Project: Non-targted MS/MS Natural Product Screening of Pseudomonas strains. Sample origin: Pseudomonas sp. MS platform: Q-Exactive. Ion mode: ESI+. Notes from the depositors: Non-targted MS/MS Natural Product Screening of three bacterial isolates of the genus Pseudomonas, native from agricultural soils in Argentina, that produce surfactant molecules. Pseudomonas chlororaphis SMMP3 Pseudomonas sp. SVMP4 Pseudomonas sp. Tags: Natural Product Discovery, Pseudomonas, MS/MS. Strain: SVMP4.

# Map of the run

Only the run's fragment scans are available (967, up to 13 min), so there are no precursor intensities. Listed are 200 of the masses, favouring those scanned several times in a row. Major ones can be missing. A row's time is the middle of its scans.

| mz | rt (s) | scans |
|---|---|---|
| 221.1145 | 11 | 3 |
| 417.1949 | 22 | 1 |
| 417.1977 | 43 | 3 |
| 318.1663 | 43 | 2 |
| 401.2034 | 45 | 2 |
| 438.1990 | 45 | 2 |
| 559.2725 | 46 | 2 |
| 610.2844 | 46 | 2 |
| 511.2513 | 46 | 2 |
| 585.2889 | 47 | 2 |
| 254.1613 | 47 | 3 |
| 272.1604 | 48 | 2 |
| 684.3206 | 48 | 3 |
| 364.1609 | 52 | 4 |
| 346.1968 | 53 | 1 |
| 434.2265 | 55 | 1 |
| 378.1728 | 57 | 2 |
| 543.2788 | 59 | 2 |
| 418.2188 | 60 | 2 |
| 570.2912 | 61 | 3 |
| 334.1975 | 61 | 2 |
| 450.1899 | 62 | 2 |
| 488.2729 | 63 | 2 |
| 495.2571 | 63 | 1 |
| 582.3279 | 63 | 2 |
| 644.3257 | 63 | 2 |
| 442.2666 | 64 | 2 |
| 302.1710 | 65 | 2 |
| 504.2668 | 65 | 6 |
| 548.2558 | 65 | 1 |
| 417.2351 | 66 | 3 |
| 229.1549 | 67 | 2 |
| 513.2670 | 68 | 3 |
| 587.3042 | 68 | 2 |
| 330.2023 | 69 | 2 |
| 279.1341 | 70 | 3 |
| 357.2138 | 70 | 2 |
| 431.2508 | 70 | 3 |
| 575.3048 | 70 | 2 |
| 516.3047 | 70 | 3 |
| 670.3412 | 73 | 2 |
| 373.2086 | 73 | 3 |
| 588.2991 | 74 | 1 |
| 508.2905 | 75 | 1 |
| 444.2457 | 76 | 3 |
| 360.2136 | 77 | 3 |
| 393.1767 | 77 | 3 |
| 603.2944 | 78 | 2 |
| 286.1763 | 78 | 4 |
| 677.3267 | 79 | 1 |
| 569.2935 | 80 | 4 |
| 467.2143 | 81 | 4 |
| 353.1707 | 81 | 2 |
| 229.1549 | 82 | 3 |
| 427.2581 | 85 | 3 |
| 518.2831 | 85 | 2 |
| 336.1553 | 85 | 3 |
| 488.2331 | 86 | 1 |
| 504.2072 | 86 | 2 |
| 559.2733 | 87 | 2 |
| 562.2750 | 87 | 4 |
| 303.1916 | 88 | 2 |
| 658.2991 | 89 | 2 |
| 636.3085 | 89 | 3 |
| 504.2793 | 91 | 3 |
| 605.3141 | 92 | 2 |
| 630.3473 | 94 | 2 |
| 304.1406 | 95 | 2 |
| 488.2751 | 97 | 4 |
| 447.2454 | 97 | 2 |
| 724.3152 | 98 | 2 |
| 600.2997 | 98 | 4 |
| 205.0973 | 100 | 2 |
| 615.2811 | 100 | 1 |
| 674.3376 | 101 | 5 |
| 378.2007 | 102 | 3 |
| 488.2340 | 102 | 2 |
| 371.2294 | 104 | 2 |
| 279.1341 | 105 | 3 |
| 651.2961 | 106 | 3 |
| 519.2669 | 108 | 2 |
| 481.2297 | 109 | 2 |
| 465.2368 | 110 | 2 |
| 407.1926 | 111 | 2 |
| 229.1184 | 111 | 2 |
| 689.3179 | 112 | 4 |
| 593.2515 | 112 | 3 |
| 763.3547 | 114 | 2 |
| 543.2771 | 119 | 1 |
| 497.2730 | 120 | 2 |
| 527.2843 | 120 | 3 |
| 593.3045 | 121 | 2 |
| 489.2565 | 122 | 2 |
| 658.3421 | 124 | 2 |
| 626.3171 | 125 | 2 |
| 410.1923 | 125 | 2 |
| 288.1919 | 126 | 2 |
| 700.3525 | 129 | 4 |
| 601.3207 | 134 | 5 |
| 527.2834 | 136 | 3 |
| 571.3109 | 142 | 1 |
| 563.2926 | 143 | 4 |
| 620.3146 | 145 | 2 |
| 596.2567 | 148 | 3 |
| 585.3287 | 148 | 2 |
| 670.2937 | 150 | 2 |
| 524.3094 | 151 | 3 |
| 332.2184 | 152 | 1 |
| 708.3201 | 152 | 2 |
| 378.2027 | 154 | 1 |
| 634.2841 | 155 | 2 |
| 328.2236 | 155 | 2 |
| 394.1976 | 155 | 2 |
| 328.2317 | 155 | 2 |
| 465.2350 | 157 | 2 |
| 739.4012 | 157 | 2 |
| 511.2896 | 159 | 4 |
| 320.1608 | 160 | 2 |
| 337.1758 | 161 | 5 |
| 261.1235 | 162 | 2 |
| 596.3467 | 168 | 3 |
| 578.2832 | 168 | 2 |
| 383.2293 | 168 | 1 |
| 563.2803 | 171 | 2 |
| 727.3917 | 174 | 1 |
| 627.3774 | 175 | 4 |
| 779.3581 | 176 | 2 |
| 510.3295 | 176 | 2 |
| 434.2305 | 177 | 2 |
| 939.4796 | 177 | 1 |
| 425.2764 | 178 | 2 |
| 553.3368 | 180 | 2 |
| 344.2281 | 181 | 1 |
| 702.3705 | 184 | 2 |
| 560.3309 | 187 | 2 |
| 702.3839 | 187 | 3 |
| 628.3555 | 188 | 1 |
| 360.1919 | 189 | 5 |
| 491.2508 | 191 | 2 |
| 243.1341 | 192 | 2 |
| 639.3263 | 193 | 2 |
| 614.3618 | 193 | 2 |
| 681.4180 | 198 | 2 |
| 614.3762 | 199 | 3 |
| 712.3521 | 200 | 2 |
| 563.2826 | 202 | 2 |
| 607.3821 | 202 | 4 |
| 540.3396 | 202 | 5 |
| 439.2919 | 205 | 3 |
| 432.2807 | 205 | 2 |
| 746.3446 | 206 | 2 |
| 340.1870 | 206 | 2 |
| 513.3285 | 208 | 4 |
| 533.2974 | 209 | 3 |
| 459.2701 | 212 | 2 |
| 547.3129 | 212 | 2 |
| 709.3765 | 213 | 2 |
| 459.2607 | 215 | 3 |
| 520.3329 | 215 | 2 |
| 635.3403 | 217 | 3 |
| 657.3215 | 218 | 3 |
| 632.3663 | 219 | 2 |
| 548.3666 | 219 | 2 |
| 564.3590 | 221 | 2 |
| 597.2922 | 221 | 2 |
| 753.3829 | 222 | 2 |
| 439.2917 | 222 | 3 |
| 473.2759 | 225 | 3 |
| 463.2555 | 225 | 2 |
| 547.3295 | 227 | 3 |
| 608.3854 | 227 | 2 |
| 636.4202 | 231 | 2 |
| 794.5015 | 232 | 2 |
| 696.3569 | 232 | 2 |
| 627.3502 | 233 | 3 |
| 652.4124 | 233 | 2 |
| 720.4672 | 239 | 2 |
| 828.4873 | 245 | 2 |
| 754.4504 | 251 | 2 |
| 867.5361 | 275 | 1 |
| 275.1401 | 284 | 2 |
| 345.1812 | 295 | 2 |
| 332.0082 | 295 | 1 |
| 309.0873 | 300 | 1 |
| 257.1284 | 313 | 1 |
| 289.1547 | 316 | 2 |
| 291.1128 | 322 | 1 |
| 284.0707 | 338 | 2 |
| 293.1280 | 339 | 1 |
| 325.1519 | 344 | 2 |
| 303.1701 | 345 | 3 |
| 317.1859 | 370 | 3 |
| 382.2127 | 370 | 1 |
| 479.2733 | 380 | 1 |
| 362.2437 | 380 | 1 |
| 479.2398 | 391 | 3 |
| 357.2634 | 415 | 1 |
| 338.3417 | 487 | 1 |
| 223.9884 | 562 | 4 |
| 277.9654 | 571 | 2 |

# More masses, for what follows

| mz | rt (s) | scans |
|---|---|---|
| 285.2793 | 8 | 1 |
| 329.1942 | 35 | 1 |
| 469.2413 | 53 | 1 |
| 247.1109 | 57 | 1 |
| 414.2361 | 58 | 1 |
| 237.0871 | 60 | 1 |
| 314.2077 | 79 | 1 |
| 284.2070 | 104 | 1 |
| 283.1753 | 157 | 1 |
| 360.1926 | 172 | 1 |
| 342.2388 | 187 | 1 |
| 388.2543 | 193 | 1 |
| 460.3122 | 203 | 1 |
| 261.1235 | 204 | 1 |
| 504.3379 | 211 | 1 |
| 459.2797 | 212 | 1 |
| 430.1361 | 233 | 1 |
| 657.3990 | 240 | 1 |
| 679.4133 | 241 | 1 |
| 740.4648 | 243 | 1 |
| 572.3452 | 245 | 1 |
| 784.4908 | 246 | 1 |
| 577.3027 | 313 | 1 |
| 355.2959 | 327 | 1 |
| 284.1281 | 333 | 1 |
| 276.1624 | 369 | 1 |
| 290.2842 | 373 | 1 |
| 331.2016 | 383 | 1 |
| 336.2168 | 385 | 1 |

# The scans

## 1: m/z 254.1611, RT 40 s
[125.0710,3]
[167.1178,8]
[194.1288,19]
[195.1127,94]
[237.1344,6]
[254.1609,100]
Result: Tentatively Verpacamide A, NC(N)=NCCCC1NC(=O)C2CCCN2C1=O or a related isomer (C11H19N5O2, [M+H]+). Confidence 0.60. Class: Carboxylic acids and derivatives.
Peak formulas, by exact mass:
  m/z 167.1178 C9H15N2O+
  m/z 194.1288 C10H16N3O+
  m/z 195.1127 C10H15N2O2+
  m/z 237.1344 C11H17N4O2+
  m/z 254.1609 C11H20N5O2+ precursor

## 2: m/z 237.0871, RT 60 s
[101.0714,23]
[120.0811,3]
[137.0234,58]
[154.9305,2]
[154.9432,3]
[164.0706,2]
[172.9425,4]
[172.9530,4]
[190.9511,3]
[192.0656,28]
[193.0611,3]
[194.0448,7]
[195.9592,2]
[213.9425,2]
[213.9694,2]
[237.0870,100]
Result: [M+H]+ of C11H12N2O4; best candidate, uncertain: CC1OC(c2cccc(O)c2O)=NC1C(N)=O. Confidence 0.65.
Peak formulas, by exact mass:
  m/z 101.0714 C4H9N2O+
  m/z 120.0811 C8H10N+
  m/z 137.0234 C7H5O3+
  m/z 192.0656 C10H10NO3+
  m/z 193.0611 C9H9N2O3+
  m/z 194.0448 C9H8NO4+
  m/z 237.0870 C11H13N2O4+ precursor
Candidates for C11H12N2O4 [M+H]+, with the chance of each:
  CC1OC(c2cccc(O)c2O)=NC1C(N)=O (65%)
  none of these (35%)

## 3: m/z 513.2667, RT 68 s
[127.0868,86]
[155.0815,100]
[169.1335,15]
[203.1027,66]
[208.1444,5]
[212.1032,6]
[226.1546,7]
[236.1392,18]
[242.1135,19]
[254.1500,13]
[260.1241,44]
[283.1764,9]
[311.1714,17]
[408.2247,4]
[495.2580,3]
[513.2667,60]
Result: Likely CC(C)C(NC(=O)C1CCCN1C(=O)CN)C(=O)NCC(=O)N1CCCC1C(=O)NC(CO)C(=O)O or a close isomer (C22H36N6O8, [M+H]+). Confidence 0.72. Class: Polypeptides.
Peak formulas, by exact mass:
  m/z 127.0868 C6H11N2O+
  m/z 155.0815 C7H11N2O2+
  m/z 169.1335 C9H17N2O+
  m/z 203.1027 C8H15N2O4+
  m/z 208.1444 C11H18N3O+
  m/z 212.1032 C9H14N3O3+
  m/z 226.1546 C11H20N3O2+
  m/z 236.1392 C12H18N3O2+
  m/z 242.1135 C10H16N3O4+
  m/z 254.1500 C12H20N3O3+
  m/z 260.1241 C10H18N3O5+
  m/z 513.2667 C22H37N6O8+ precursor

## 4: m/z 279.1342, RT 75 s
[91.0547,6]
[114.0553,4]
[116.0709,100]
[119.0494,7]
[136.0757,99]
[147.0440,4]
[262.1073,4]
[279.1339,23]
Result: Putatively tyrosyl-proline (C14H18N2O4, [M+H]+): NC(Cc1ccc(O)cc1)C(=O)N1CCCC1C(=O)O. Belongs to Carboxylic acids and derivatives.
Peak formulas, by exact mass:
  m/z 91.0547 C7H7+ benzyl/tropylium
  m/z 114.0553 C5H8NO2+ (*N1CCCC1C(=O)O)
  m/z 116.0709 C5H10NO2+ (*N1CCCC1C(=O)O)
  m/z 119.0494 C8H7O+
  m/z 136.0757 C8H10NO+ tyrosine immonium
  m/z 147.0440 C9H7O2+
  m/z 262.1073 C14H16NO4+
  m/z 279.1339 C14H19N2O4+ precursor

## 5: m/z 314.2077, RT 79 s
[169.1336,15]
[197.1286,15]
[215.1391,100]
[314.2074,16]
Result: Likely Val-Pro-Val, CC(C)C(N)C(=O)N1CCCC1C(=O)NC(C(=O)O)C(C)C or a close isomer (C15H27N3O4, [M+H]+). Confidence 0.71.
Peak formulas, by exact mass:
  m/z 169.1336 C9H17N2O+
  m/z 197.1286 C10H17N2O2+
  m/z 215.1391 C10H19N2O3+
  m/z 314.2074 C15H28N3O4+ precursor

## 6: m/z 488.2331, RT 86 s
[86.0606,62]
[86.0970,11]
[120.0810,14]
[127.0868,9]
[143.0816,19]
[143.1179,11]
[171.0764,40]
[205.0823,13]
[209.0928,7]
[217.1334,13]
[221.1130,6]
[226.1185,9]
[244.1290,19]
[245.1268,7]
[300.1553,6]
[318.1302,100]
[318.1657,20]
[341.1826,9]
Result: Tentatively CC(C)CC(NC(=O)CN)C(=O)N1CC(O)CC1C(=O)NCC(=O)NC(CCC(=O)O)C(=O)O or a related isomer (C20H33N5O9, [M+H]+). Confidence 0.51.
Peak formulas, by exact mass:
  m/z 86.0606 C4H8NO+
  m/z 86.0970 C5H12N+
  m/z 120.0810 C8H10N+
  m/z 127.0868 C6H11N2O+
  m/z 143.0816 C6H11N2O2+
  m/z 143.1179 C7H15N2O+
  m/z 171.0764 C7H11N2O3+
  m/z 205.0823 C7H13N2O5+
  m/z 209.0928 C10H13N2O3+
  m/z 217.1334 C13H17N2O+
  m/z 221.1130 C8H17N2O5+
  m/z 226.1185 C10H16N3O3+
  m/z 244.1290 C10H18N3O4+
  m/z 300.1553 C13H22N3O5+
  m/z 318.1302 C12H20N3O7+
  m/z 318.1657 C13H24N3O6+
  m/z 341.1826 C15H25N4O5+
Candidates for C20H33N5O9 [M+H]+, with the chance of each:
  CC(C)CC(NC(=O)CN)C(=O)N1CC(O)CC1C(=O)NCC(=O)NC(CCC(=O)O)C(=O)O (41%)
  CCC(C)C(NC(=O)CN)C(=O)N1CC(O)CC1C(=O)NCC(=O)NC(CCC(=O)O)C(=O)O (in silico) (4%)
  none of these (55%)

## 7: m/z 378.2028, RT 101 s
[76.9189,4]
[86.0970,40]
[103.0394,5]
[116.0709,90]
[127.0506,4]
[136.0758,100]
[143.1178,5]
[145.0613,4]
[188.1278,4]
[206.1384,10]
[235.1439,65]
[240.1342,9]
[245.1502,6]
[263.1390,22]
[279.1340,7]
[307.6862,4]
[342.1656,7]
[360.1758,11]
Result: Tentatively Val-Tyr-Pro, CC(C)C(N)C(=O)NC(Cc1ccc(O)cc1)C(=O)N1CCCC1C(=O)O or a related isomer (C19H27N3O5, [M+H]+). Confidence 0.52. Class: Carboxylic acids and derivatives.
Peak formulas, by exact mass:
  m/z 86.0970 C5H12N+
  m/z 103.0394 C4H7O3+
  m/z 116.0709 C5H10NO2+
  m/z 127.0506 C5H7N2O2+
  m/z 136.0758 C8H10NO+
  m/z 143.1178 C7H15N2O+
  m/z 206.1384 C9H20NO4+
  m/z 235.1439 C13H19N2O2+
  m/z 240.1342 C11H18N3O3+
  m/z 245.1502 C11H21N2O4+
  m/z 263.1390 C14H19N2O3+
  m/z 279.1340 C14H19N2O4+
Candidates for C19H27N3O5 [M+H]+, with the chance of each:
  Val-Tyr-Pro, CC(C)C(N)C(=O)NC(Cc1ccc(O)cc1)C(=O)N1CCCC1C(=O)O (34%)
  Tyr-Val-Pro, CC(C)C(NC(=O)C(N)Cc1ccc(O)cc1)C(=O)N1CCCC1C(=O)O (9%)
  none of these (57%)

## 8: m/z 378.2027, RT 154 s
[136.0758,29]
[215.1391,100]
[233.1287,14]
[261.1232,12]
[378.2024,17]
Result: Likely Tyr-Pro-Val, CC(C)C(NC(=O)C1CCCN1C(=O)C(N)Cc1ccc(O)cc1)C(=O)O or a close isomer (C19H27N3O5, [M+H]+). Confidence 0.73. Class: Carboxylic acids and derivatives.
Peak formulas, by exact mass:
  m/z 136.0758 C8H10NO+
  m/z 215.1391 C10H19N2O3+
  m/z 233.1287 C13H17N2O2+
  m/z 261.1232 C14H17N2O3+
  m/z 378.2024 C19H28N3O5+ precursor

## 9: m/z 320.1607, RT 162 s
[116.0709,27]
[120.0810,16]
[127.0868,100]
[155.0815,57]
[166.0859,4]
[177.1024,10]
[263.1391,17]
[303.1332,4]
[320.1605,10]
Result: Likely Gly-Pro-Phe, NCC(=O)N1CCCC1C(=O)NC(Cc1ccccc1)C(=O)O or a close isomer (C16H21N3O4, [M+H]+). Confidence 0.73.
Peak formulas, by exact mass:
  m/z 116.0709 C5H10NO2+
  m/z 120.0810 C8H10N+
  m/z 127.0868 C6H11N2O+
  m/z 155.0815 C7H11N2O2+
  m/z 177.1024 C10H13N2O+
  m/z 263.1391 C14H19N2O3+
  m/z 320.1605 C16H22N3O4+ precursor

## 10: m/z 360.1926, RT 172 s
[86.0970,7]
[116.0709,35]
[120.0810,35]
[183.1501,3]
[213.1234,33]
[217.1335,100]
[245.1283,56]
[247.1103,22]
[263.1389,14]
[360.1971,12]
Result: Likely Pro-Phe-Pro, O=C(NC(Cc1ccccc1)C(=O)N1CCCC1C(=O)O)C1CCCN1 or a close isomer (C19H25N3O4, [M+H]+). Confidence 0.72. Class: Polypeptides.
Peak formulas, by exact mass:
  m/z 86.0970 C5H12N+
  m/z 116.0709 C5H10NO2+
  m/z 120.0810 C8H10N+
  m/z 213.1234 C10H17N2O3+
  m/z 217.1335 C13H17N2O+
  m/z 245.1283 C14H17N2O2+
  m/z 247.1103 C16H13N3+•
  m/z 263.1389 C14H19N2O3+

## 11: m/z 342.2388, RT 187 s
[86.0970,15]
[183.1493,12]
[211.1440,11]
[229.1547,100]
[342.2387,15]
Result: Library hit: diprotin A; C17H31N3O4; [M+H]+; CCC(C)C(N)C(=O)N1CCCC1C(=O)NC(C(=O)O)C(C)CC. Isomers are not excluded. (Organic acids and derivatives / Carboxylic acids and derivatives).
Peak formulas, by exact mass:
  m/z 86.0970 C5H12N+
  m/z 183.1493 C10H19N2O+
  m/z 211.1440 C11H19N2O2+
  m/z 229.1547 C11H21N2O3+
  m/z 342.2387 C17H32N3O4+ precursor

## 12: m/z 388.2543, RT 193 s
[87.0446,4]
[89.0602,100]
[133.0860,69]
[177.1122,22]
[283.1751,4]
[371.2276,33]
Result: [M+NH4]+ of C16H34O9: Octaethylene glycol, OCCOCCOCCOCCOCCOCCOCCOCCO. Confidence 0.92.
Peak formulas, by exact mass:
  m/z 89.0602 C4H9O2+ (*CCOCCO)
  m/z 133.0860 C6H13O3+ (*CCOCCOCCO)
  m/z 177.1122 C8H17O4+ (*CCOCCOCCOCCO)
  m/z 371.2276 C16H35O9+
Candidates for C16H34O9 [M+NH4]+, with the chance of each:
  Octaethylene glycol, OCCOCCOCCOCCOCCOCCOCCOCCO (92%)
  none of these (8%)

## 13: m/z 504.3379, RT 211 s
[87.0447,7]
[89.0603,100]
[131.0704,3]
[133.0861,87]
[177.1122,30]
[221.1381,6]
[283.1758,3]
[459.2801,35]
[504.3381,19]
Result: [M+NH4]+ of C22H46O11; best candidate, uncertain: CCOCCOCCOCCOCCOCCOCCOCCOCCOCCOCCO. Confidence 0.64. Class: Organooxygen compounds.
Peak formulas, by exact mass:
  m/z 87.0447 C4H7O2+
  m/z 89.0603 C4H9O2+
  m/z 133.0861 C6H13O3+
  m/z 177.1122 C8H17O4+
  m/z 221.1381 C10H21O5+
  m/z 459.2801 C20H43O11+
  m/z 504.3381 C22H50NO11+ precursor
Candidates for C22H46O11 [M+NH4]+, with the chance of each:
  CCOCCOCCOCCOCCOCCOCCOCCOCCOCCOCCO (64%)
  OCCOCCOCCOCCOCCCCOCCOCCOCCOCCOCCO (3%)
  none of these (33%)

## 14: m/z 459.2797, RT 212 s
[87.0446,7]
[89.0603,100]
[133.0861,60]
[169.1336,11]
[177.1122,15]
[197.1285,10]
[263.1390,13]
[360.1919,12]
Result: [M+H]+ of C20H42O11, probably decaethylene glycol, OCCOCCOCCOCCOCCOCCOCCOCCOCCOCCO. Confidence 0.89. Class: Organooxygen compounds.
Peak formulas, by exact mass:
  m/z 87.0446 C4H7O2+
  m/z 89.0603 C4H9O2+ (*CCOCCO)
  m/z 133.0861 C6H13O3+ (*CCOCCOCCO)
  m/z 177.1122 C8H17O4+ (*CCOCCOCCOCCO)
Candidates for C20H42O11 [M+H]+, with the chance of each:
  decaethylene glycol, OCCOCCOCCOCCOCCOCCOCCOCCOCCOCCO (89%)
  none of these (11%)

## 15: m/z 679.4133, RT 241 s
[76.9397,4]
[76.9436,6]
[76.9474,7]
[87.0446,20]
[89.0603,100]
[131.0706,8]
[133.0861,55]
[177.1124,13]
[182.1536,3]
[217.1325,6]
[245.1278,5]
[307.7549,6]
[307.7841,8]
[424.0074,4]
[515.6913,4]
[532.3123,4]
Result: [M+H]+ of C30H62O16, probably HO-PEG15-OH, OCCOCCOCCOCCOCCOCCOCCOCCOCCOCCOCCOCCOCCOCCOCCO. Confidence 0.84. Class: Organooxygen compounds.
Peak formulas, by exact mass:
  m/z 87.0446 C4H7O2+
  m/z 89.0603 C4H9O2+ (*CCOCCO)
  m/z 131.0706 C6H11O3+
  m/z 133.0861 C6H13O3+ (*CCOCCOCCO)
  m/z 177.1124 C8H17O4+ (*CCOCCOCCOCCO)
Candidates for C30H62O16 [M+H]+, with the chance of each:
  HO-PEG15-OH, OCCOCCOCCOCCOCCOCCOCCOCCOCCOCCOCCOCCOCCOCCOCCO (84%)
  none of these (16%)

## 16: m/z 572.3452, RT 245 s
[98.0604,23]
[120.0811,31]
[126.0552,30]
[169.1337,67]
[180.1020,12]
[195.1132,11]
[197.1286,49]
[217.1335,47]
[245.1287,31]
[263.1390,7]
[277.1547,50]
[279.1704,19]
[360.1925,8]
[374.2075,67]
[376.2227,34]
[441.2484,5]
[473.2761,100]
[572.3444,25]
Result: Tentatively CC(C)CC(NC(=O)C(Cc1ccccc1)NC(=O)C1CCCN1C(=O)C1CCCN1C(=O)C(N)C(C)C)C(=O)O or a related isomer (C30H45N5O6, [M+H]+). Confidence 0.55. Class: Polypeptides.
Peak formulas, by exact mass:
  m/z 98.0604 C5H8NO+
  m/z 120.0811 C8H10N+
  m/z 126.0552 C6H8NO2+
  m/z 169.1337 C9H17N2O+
  m/z 180.1020 C10H14NO2+
  m/z 195.1132 C10H15N2O2+
  m/z 197.1286 C10H17N2O2+
  m/z 217.1335 C13H17N2O+
  m/z 245.1287 C14H17N2O2+
  m/z 263.1390 C14H19N2O3+
  m/z 277.1547 C15H21N2O3+
  m/z 279.1704 C15H23N2O3+
  m/z 360.1925 C19H26N3O4+
  m/z 374.2075 C20H28N3O4+
  m/z 376.2227 C20H30N3O4+
  m/z 473.2761 C25H37N4O5+
  m/z 572.3444 C30H46N5O6+ precursor

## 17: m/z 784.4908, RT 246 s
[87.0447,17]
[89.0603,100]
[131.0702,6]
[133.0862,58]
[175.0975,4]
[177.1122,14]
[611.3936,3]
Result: [M+NH4]+ of C34H70O18, probably HO-PEG17-OH, OCCOCCOCCOCCOCCOCCOCCOCCOCCOCCOCCOCCOCCOCCOCCOCCOCCO. Confidence 0.87. Class: Organooxygen compounds.
Peak formulas, by exact mass:
  m/z 87.0447 C4H7O2+
  m/z 89.0603 C4H9O2+ (*CCOCCO)
  m/z 131.0702 C6H11O3+
  m/z 133.0862 C6H13O3+ (*CCOCCOCCO)
  m/z 175.0975 C8H15O4+
  m/z 177.1122 C8H17O4+ (*CCOCCOCCOCCO)
Candidates for C34H70O18 [M+NH4]+, with the chance of each:
  HO-PEG17-OH, OCCOCCOCCOCCOCCOCCOCCOCCOCCOCCOCCOCCOCCOCCOCCOCCOCCO (87%)
  none of these (13%)

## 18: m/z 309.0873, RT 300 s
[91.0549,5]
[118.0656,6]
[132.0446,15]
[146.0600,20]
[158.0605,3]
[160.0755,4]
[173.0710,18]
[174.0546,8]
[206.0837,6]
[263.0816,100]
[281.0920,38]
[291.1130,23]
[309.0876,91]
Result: [M+H]+ of C17H12N2O4, probably Flazin, O=C(O)c1cc2c([nH]c3ccccc32)c(-c2ccc(CO)o2)n1. Confidence 0.71.
Peak formulas, by exact mass:
  m/z 91.0549 C7H7+
  m/z 118.0656 C8H8N+
  m/z 132.0446 C8H6NO+
  m/z 146.0600 C9H8NO+
  m/z 173.0710 C10H9N2O+
  m/z 174.0546 C10H8NO2+
  m/z 263.0816 C16H11N2O2+
  m/z 281.0920 C16H13N2O3+
  m/z 309.0876 C17H13N2O4+ precursor
Candidates for C17H12N2O4 [M+H]+, with the chance of each:
  Flazin, O=C(O)c1cc2c([nH]c3ccccc32)c(-c2ccc(CO)o2)n1 (71%)
  none of these (29%)

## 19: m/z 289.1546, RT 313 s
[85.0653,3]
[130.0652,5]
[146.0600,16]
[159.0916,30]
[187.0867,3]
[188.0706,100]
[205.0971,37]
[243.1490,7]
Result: Trp-C5:0, C16H20N2O3, [M+H]+, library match (level 2). SMILES CCCCC(=O)NC(Cc1c[nH]c2ccccc12)C(=O)O.
Peak formulas, by exact mass:
  m/z 85.0653 C5H9O+ (*C(=O)CCCC)
  m/z 130.0652 C9H8N+ indolylmethyl (quinolinium)
  m/z 146.0600 C9H8NO+
  m/z 159.0916 C10H11N2+ tryptophan immonium
  m/z 187.0867 C11H11N2O+
  m/z 188.0706 C11H10NO2+ (*C(Cc1c[nH]c2ccccc12)C(=O)O)
  m/z 205.0971 C11H13N2O2+ (*NC(Cc1c[nH]c2ccccc12)C(=O)O)
  m/z 243.1490 C15H19N2O+

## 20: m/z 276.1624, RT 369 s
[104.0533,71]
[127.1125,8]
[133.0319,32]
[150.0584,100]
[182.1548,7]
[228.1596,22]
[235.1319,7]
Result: [M+H]+ of Met-C8:0 (C13H25NO3S); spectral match. CCCCCCCC(=O)NC(CCSC)C(=O)O.
Peak formulas, by exact mass:
  m/z 104.0533 C4H10NS+
  m/z 127.1125 C8H15O+ (*C(=O)CCCCCCC)
  m/z 133.0319 C5H9O2S+ (*C(CCSC)C(=O)O)
  m/z 150.0584 C5H12NO2S+ (*NC(CCSC)C(=O)O)
  m/z 182.1548 C11H20NO+
  m/z 228.1596 C12H22NO3+

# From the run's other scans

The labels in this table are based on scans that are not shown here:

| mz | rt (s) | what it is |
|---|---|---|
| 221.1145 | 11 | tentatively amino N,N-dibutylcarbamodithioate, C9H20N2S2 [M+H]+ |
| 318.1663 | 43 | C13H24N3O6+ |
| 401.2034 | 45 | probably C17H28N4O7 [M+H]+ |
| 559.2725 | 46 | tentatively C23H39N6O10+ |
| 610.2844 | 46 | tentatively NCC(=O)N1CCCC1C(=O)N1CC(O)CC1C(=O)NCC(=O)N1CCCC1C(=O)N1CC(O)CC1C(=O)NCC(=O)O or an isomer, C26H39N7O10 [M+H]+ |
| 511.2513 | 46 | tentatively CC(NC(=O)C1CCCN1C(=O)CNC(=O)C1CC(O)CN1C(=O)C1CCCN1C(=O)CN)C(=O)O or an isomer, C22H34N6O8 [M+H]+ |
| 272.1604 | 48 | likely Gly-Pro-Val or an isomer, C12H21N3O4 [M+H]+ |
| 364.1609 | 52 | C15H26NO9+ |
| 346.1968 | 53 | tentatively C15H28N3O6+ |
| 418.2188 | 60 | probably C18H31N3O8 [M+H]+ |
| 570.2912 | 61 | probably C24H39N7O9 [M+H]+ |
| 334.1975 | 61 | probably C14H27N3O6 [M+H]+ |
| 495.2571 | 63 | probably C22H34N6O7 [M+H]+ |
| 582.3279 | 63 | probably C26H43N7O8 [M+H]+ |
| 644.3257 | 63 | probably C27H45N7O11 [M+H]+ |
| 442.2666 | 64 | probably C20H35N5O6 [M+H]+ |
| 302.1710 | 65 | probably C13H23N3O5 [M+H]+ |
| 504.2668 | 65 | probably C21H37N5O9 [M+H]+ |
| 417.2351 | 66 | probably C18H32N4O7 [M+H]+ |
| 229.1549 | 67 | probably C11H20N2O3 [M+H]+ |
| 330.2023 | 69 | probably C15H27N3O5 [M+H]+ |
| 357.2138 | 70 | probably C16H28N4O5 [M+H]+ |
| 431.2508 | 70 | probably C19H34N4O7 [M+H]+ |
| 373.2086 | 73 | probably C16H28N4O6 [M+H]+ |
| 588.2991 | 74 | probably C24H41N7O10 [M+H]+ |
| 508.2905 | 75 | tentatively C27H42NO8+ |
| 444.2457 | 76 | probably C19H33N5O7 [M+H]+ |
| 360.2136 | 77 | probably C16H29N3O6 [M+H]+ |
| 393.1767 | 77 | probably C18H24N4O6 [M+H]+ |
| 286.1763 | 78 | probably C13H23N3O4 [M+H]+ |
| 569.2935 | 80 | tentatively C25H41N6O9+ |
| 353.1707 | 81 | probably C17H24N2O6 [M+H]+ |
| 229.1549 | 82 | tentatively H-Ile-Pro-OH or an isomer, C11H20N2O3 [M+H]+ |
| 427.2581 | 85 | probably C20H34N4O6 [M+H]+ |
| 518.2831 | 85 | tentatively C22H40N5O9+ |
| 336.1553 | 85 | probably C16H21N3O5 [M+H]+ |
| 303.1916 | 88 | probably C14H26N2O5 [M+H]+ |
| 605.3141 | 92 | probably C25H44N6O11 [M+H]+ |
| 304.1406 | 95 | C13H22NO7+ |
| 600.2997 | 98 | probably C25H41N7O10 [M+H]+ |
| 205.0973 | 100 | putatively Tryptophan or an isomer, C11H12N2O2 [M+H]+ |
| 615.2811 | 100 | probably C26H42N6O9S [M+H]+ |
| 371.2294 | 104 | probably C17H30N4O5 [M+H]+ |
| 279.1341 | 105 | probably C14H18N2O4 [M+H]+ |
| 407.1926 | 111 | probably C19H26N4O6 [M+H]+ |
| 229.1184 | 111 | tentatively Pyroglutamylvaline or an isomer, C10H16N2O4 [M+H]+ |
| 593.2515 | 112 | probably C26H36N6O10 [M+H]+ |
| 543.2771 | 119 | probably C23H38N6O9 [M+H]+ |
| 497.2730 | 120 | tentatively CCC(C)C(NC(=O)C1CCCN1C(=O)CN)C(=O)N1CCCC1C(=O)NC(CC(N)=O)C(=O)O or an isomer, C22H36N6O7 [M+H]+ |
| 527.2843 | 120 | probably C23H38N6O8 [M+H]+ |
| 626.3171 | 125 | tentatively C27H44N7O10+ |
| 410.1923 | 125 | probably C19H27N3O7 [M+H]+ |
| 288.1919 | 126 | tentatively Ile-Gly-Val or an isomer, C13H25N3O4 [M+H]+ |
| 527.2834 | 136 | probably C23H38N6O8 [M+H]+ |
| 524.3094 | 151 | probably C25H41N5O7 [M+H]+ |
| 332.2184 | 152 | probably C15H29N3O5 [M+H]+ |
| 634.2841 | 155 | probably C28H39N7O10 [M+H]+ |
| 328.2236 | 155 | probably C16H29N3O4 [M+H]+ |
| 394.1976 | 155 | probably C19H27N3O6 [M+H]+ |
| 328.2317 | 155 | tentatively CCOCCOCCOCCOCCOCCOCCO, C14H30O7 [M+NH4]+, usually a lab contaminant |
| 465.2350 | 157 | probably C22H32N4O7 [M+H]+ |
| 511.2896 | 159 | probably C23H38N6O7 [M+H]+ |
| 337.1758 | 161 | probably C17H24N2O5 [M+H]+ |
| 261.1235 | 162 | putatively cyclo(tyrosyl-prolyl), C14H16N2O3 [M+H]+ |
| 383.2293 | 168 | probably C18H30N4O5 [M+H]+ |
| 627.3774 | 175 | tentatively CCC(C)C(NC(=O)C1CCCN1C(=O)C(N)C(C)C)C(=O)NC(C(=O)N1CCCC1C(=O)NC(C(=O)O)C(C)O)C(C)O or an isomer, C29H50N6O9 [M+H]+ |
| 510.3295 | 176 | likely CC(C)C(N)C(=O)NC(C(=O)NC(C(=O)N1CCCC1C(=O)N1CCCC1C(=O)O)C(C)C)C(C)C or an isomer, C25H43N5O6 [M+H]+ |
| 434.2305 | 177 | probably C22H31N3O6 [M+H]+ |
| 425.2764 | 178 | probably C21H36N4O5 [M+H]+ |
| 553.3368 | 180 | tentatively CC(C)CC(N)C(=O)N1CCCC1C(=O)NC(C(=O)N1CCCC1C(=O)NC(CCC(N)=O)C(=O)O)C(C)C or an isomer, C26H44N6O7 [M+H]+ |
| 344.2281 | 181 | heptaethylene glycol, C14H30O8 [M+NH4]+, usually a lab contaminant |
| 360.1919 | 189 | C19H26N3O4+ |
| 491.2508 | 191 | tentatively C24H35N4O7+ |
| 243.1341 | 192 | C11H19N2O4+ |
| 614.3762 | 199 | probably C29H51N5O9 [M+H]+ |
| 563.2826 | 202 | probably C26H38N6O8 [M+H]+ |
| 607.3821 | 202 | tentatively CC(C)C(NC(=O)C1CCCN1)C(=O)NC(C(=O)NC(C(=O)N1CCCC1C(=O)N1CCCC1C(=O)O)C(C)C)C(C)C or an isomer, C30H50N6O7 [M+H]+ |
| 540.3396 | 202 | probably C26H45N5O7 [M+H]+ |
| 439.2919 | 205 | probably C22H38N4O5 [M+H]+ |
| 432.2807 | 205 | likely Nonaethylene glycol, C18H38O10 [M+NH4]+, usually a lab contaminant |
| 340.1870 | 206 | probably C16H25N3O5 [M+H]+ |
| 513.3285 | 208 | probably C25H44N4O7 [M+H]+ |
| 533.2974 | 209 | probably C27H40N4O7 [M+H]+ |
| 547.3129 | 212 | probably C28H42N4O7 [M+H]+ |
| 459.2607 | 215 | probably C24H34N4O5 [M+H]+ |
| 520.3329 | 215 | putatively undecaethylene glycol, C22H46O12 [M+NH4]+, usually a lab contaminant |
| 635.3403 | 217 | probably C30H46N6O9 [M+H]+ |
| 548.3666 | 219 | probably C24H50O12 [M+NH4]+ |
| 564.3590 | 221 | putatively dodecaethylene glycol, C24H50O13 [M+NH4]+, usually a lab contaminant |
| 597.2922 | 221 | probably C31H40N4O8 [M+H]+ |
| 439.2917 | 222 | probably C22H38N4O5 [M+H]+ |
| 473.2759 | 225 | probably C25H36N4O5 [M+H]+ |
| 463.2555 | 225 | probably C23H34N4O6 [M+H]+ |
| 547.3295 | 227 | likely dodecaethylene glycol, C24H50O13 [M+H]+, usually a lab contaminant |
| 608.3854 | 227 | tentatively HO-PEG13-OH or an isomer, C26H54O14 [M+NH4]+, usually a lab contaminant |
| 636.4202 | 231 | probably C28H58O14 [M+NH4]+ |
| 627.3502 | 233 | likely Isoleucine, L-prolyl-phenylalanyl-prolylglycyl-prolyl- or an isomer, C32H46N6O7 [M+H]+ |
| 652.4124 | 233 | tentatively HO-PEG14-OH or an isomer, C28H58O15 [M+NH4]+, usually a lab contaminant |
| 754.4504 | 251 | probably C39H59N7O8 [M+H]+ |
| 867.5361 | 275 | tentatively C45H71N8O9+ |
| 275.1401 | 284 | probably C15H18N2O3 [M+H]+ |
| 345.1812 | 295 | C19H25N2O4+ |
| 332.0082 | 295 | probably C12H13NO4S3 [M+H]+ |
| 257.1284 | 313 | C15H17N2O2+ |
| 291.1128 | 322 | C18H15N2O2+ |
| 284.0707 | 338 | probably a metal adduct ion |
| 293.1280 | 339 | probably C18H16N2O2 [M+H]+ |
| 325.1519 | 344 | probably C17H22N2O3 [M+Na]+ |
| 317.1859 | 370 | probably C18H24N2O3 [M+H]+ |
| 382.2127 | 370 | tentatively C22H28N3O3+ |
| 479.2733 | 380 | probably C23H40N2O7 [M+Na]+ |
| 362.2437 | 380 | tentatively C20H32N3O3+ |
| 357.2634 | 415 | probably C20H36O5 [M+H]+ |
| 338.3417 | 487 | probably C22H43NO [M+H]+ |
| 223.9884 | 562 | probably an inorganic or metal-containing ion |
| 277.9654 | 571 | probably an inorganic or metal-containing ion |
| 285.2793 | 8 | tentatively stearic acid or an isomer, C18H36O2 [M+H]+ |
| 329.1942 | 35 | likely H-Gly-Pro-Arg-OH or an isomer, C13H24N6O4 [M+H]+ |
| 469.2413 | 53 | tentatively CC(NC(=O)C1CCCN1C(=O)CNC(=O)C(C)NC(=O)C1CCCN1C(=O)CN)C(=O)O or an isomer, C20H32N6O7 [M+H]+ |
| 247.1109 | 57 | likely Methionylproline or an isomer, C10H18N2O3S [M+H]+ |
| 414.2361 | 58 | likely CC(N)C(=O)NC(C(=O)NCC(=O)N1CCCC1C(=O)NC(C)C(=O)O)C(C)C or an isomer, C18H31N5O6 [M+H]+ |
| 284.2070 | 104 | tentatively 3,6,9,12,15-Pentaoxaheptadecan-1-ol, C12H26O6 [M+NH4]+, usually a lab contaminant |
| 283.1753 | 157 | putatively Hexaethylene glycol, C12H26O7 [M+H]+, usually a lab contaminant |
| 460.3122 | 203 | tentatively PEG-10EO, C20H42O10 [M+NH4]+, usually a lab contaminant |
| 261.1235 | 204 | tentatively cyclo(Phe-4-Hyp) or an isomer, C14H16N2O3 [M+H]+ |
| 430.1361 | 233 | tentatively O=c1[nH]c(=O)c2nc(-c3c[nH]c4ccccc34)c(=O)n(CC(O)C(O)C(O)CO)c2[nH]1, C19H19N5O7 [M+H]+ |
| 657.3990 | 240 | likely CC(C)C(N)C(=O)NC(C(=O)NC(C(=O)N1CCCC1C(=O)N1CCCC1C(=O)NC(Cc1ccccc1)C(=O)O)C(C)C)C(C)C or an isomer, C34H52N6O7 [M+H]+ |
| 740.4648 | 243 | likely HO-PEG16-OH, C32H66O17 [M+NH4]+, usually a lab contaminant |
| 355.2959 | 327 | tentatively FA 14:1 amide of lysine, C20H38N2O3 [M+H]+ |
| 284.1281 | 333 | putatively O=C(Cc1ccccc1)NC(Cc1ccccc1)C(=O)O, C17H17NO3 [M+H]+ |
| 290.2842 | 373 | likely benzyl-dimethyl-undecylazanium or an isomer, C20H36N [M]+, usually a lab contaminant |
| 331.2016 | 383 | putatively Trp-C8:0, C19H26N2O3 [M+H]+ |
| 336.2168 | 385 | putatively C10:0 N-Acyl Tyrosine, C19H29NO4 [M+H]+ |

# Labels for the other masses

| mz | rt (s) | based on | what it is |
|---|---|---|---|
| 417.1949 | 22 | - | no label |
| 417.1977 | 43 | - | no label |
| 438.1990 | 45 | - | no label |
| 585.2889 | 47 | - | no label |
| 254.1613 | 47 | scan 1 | tentatively Verpacamide A or an isomer, C11H19N5O2 [M+H]+ |
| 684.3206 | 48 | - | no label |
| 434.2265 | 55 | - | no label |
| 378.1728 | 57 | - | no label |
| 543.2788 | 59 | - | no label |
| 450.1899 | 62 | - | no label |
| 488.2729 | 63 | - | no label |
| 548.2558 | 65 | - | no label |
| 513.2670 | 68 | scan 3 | likely CC(C)C(NC(=O)C1CCCN1C(=O)CN)C(=O)NCC(=O)N1CCCC1C(=O)NC(CO)C(=O)O or an isomer, C22H36N6O8 [M+H]+ |
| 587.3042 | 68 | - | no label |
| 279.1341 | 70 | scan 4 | putatively tyrosyl-proline, C14H18N2O4 [M+H]+ |
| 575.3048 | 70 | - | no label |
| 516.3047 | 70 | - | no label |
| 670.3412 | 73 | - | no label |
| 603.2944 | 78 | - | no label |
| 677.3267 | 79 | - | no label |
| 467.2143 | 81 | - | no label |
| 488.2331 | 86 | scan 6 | tentatively CC(C)CC(NC(=O)CN)C(=O)N1CC(O)CC1C(=O)NCC(=O)NC(CCC(=O)O)C(=O)O or an isomer, C20H33N5O9 [M+H]+ |
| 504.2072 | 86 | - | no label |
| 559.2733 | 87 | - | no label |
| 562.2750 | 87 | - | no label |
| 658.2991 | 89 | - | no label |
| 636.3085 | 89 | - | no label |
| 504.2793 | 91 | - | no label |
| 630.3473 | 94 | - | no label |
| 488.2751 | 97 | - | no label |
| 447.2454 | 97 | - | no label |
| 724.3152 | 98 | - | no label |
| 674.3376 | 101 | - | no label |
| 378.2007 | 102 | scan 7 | tentatively Val-Tyr-Pro or an isomer, C19H27N3O5 [M+H]+ |
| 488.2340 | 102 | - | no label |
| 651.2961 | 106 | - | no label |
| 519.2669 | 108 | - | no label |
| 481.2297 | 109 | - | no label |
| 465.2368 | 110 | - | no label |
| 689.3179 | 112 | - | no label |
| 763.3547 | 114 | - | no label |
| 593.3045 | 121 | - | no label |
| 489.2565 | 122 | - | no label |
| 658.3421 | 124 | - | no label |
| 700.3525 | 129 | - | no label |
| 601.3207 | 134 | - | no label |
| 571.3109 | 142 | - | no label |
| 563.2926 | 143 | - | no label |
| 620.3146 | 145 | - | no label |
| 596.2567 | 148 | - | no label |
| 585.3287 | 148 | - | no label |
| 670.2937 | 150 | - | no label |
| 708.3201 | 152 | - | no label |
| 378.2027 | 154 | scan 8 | likely Tyr-Pro-Val or an isomer, C19H27N3O5 [M+H]+ |
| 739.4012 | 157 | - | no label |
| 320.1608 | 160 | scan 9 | likely Gly-Pro-Phe or an isomer, C16H21N3O4 [M+H]+ |
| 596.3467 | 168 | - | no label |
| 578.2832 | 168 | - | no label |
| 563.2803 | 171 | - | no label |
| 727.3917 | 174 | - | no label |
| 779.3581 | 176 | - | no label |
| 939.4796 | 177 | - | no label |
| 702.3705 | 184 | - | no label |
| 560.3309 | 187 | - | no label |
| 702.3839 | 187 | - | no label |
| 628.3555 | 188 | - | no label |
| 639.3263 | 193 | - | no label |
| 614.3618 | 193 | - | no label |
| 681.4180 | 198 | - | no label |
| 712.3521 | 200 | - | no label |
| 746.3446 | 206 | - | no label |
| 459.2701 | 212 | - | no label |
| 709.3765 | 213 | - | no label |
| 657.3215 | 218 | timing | probably [M+Na]+ of the molecule that gives 635.3403 (C30H46N6O9) |
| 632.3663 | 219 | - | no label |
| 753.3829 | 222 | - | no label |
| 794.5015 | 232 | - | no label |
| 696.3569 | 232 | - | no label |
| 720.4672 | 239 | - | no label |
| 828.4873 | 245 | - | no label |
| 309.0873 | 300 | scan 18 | likely Flazin, C17H12N2O4 [M+H]+ |
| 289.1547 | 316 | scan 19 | putatively Trp-C5:0, C16H20N2O3 [M+H]+ |
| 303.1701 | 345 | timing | probably [M+H]+ of the molecule that gives 325.1519 (C17H22N2O3) |
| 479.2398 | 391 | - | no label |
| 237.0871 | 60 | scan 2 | tentatively CC1OC(c2cccc(O)c2O)=NC1C(N)=O, C11H12N2O4 [M+H]+ |
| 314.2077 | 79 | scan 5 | likely Val-Pro-Val or an isomer, C15H27N3O4 [M+H]+ |
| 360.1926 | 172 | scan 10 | likely Pro-Phe-Pro or an isomer, C19H25N3O4 [M+H]+ |
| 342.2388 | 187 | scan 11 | putatively diprotin A or an isomer, C17H31N3O4 [M+H]+ |
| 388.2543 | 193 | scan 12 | Octaethylene glycol, C16H34O9 [M+NH4]+, usually a lab contaminant |
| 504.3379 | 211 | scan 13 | tentatively CCOCCOCCOCCOCCOCCOCCOCCOCCOCCOCCO, C22H46O11 [M+NH4]+, usually a lab contaminant |
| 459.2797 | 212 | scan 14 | likely decaethylene glycol, C20H42O11 [M+H]+, usually a lab contaminant |
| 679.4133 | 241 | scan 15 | likely HO-PEG15-OH, C30H62O16 [M+H]+, usually a lab contaminant |
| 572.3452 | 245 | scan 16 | tentatively CC(C)CC(NC(=O)C(Cc1ccccc1)NC(=O)C1CCCN1C(=O)C1CCCN1C(=O)C(N)C(C)C)C(=O)O or an isomer, C30H45N5O6 [M+H]+ |
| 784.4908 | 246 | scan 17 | likely HO-PEG17-OH, C34H70O18 [M+NH4]+, usually a lab contaminant |
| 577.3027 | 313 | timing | probably [2M+H]+ of the molecule that gives 289.1547 (putatively Trp-C5:0) |
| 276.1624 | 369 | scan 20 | putatively Met-C8:0, C13H25NO3S [M+H]+ |

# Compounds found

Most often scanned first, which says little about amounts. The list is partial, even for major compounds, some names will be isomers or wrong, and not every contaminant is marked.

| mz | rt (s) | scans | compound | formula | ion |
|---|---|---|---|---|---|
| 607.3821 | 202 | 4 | tentatively CC(C)C(NC(=O)C1CCCN1)C(=O)NC(C(=O)NC(C(=O)N1CCCC1C(=O)N1CCCC1C(=O)O)C(C)C)C(C)C or an isomer | C30H50N6O7 | [M+H]+ |
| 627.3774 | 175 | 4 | tentatively CCC(C)C(NC(=O)C1CCCN1C(=O)C(N)C(C)C)C(=O)NC(C(=O)N1CCCC1C(=O)NC(C(=O)O)C(C)O)C(C)O or an isomer | C29H50N6O9 | [M+H]+ |
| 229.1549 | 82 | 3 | tentatively H-Ile-Pro-OH or an isomer | C11H20N2O3 | [M+H]+ |
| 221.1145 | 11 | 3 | tentatively amino N,N-dibutylcarbamodithioate | C9H20N2S2 | [M+H]+ |
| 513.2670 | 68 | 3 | likely CC(C)C(NC(=O)C1CCCN1C(=O)CN)C(=O)NCC(=O)N1CCCC1C(=O)NC(CO)C(=O)O or an isomer | C22H36N6O8 | [M+H]+ |
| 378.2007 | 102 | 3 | tentatively Val-Tyr-Pro or an isomer | C19H27N3O5 | [M+H]+ |
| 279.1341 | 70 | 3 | putatively tyrosyl-proline | C14H18N2O4 | [M+H]+ |
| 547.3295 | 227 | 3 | likely dodecaethylene glycol, usually a lab contaminant | C24H50O13 | [M+H]+ |
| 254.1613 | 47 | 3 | tentatively Verpacamide A or an isomer | C11H19N5O2 | [M+H]+ |
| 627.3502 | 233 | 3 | likely Isoleucine, L-prolyl-phenylalanyl-prolylglycyl-prolyl- or an isomer | C32H46N6O7 | [M+H]+ |
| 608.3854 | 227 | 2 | tentatively HO-PEG13-OH or an isomer, usually a lab contaminant | C26H54O14 | [M+NH4]+ |
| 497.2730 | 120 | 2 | tentatively CCC(C)C(NC(=O)C1CCCN1C(=O)CN)C(=O)N1CCCC1C(=O)NC(CC(N)=O)C(=O)O or an isomer | C22H36N6O7 | [M+H]+ |
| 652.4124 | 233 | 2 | tentatively HO-PEG14-OH or an isomer, usually a lab contaminant | C28H58O15 | [M+NH4]+ |
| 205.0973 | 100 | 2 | putatively Tryptophan or an isomer | C11H12N2O2 | [M+H]+ |
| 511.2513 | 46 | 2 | tentatively CC(NC(=O)C1CCCN1C(=O)CNC(=O)C1CC(O)CN1C(=O)C1CCCN1C(=O)CN)C(=O)O or an isomer | C22H34N6O8 | [M+H]+ |
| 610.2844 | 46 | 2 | tentatively NCC(=O)N1CCCC1C(=O)N1CC(O)CC1C(=O)NCC(=O)N1CCCC1C(=O)N1CC(O)CC1C(=O)NCC(=O)O or an isomer | C26H39N7O10 | [M+H]+ |
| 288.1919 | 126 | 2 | tentatively Ile-Gly-Val or an isomer | C13H25N3O4 | [M+H]+ |
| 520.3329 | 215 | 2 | putatively undecaethylene glycol, usually a lab contaminant | C22H46O12 | [M+NH4]+ |
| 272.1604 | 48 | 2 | likely Gly-Pro-Val or an isomer | C12H21N3O4 | [M+H]+ |
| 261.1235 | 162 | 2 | putatively cyclo(tyrosyl-prolyl) | C14H16N2O3 | [M+H]+ |
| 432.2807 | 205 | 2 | likely Nonaethylene glycol, usually a lab contaminant | C18H38O10 | [M+NH4]+ |
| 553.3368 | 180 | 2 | tentatively CC(C)CC(N)C(=O)N1CCCC1C(=O)NC(C(=O)N1CCCC1C(=O)NC(CCC(N)=O)C(=O)O)C(C)C or an isomer | C26H44N6O7 | [M+H]+ |
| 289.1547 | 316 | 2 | putatively Trp-C5:0 | C16H20N2O3 | [M+H]+ |
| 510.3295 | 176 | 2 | likely CC(C)C(N)C(=O)NC(C(=O)NC(C(=O)N1CCCC1C(=O)N1CCCC1C(=O)O)C(C)C)C(C)C or an isomer | C25H43N5O6 | [M+H]+ |
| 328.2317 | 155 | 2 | tentatively CCOCCOCCOCCOCCOCCOCCO, usually a lab contaminant | C14H30O7 | [M+NH4]+ |
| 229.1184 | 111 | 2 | tentatively Pyroglutamylvaline or an isomer | C10H16N2O4 | [M+H]+ |
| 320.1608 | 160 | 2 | likely Gly-Pro-Phe or an isomer | C16H21N3O4 | [M+H]+ |
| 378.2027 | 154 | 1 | likely Tyr-Pro-Val or an isomer | C19H27N3O5 | [M+H]+ |
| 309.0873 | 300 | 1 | likely Flazin | C17H12N2O4 | [M+H]+ |
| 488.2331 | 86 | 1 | tentatively CC(C)CC(NC(=O)CN)C(=O)N1CC(O)CC1C(=O)NCC(=O)NC(CCC(=O)O)C(=O)O or an isomer | C20H33N5O9 | [M+H]+ |
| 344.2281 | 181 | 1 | heptaethylene glycol, usually a lab contaminant | C14H30O8 | [M+NH4]+ |
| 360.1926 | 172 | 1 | likely Pro-Phe-Pro or an isomer | C19H25N3O4 | [M+H]+ |
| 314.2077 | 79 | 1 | likely Val-Pro-Val or an isomer | C15H27N3O4 | [M+H]+ |
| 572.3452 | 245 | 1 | tentatively CC(C)CC(NC(=O)C(Cc1ccccc1)NC(=O)C1CCCN1C(=O)C1CCCN1C(=O)C(N)C(C)C)C(=O)O or an isomer | C30H45N5O6 | [M+H]+ |
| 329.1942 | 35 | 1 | likely H-Gly-Pro-Arg-OH or an isomer | C13H24N6O4 | [M+H]+ |
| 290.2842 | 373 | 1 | likely benzyl-dimethyl-undecylazanium or an isomer, usually a lab contaminant | C20H36N | [M]+ |
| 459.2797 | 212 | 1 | likely decaethylene glycol, usually a lab contaminant | C20H42O11 | [M+H]+ |
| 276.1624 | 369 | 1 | putatively Met-C8:0 | C13H25NO3S | [M+H]+ |
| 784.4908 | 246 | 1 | likely HO-PEG17-OH, usually a lab contaminant | C34H70O18 | [M+NH4]+ |
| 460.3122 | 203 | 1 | tentatively PEG-10EO, usually a lab contaminant | C20H42O10 | [M+NH4]+ |
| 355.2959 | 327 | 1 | tentatively FA 14:1 amide of lysine | C20H38N2O3 | [M+H]+ |
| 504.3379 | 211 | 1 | tentatively CCOCCOCCOCCOCCOCCOCCOCCOCCOCCOCCO, usually a lab contaminant | C22H46O11 | [M+NH4]+ |
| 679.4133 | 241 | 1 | likely HO-PEG15-OH, usually a lab contaminant | C30H62O16 | [M+H]+ |
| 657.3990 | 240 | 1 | likely CC(C)C(N)C(=O)NC(C(=O)NC(C(=O)N1CCCC1C(=O)N1CCCC1C(=O)NC(Cc1ccccc1)C(=O)O)C(C)C)C(C)C or an isomer | C34H52N6O7 | [M+H]+ |
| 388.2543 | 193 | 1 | Octaethylene glycol, usually a lab contaminant | C16H34O9 | [M+NH4]+ |
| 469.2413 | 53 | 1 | tentatively CC(NC(=O)C1CCCN1C(=O)CNC(=O)C(C)NC(=O)C1CCCN1C(=O)CN)C(=O)O or an isomer | C20H32N6O7 | [M+H]+ |
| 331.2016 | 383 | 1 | putatively Trp-C8:0 | C19H26N2O3 | [M+H]+ |
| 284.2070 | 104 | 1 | tentatively 3,6,9,12,15-Pentaoxaheptadecan-1-ol, usually a lab contaminant | C12H26O6 | [M+NH4]+ |
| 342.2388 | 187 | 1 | putatively diprotin A or an isomer | C17H31N3O4 | [M+H]+ |
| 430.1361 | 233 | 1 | tentatively O=c1[nH]c(=O)c2nc(-c3c[nH]c4ccccc34)c(=O)n(CC(O)C(O)C(O)CO)c2[nH]1 | C19H19N5O7 | [M+H]+ |
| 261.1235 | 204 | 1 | tentatively cyclo(Phe-4-Hyp) or an isomer | C14H16N2O3 | [M+H]+ |
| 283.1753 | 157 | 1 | putatively Hexaethylene glycol, usually a lab contaminant | C12H26O7 | [M+H]+ |
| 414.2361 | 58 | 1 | likely CC(N)C(=O)NC(C(=O)NCC(=O)N1CCCC1C(=O)NC(C)C(=O)O)C(C)C or an isomer | C18H31N5O6 | [M+H]+ |
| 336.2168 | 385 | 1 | putatively C10:0 N-Acyl Tyrosine | C19H29NO4 | [M+H]+ |
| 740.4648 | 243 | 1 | likely HO-PEG16-OH, usually a lab contaminant | C32H66O17 | [M+NH4]+ |
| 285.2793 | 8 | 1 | tentatively stearic acid or an isomer | C18H36O2 | [M+H]+ |
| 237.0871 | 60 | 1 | tentatively CC1OC(c2cccc(O)c2O)=NC1C(N)=O | C11H12N2O4 | [M+H]+ |
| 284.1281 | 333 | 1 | putatively O=C(Cc1ccccc1)NC(Cc1ccccc1)C(=O)O | C17H17NO3 | [M+H]+ |
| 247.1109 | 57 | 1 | likely Methionylproline or an isomer | C10H18N2O3S | [M+H]+ |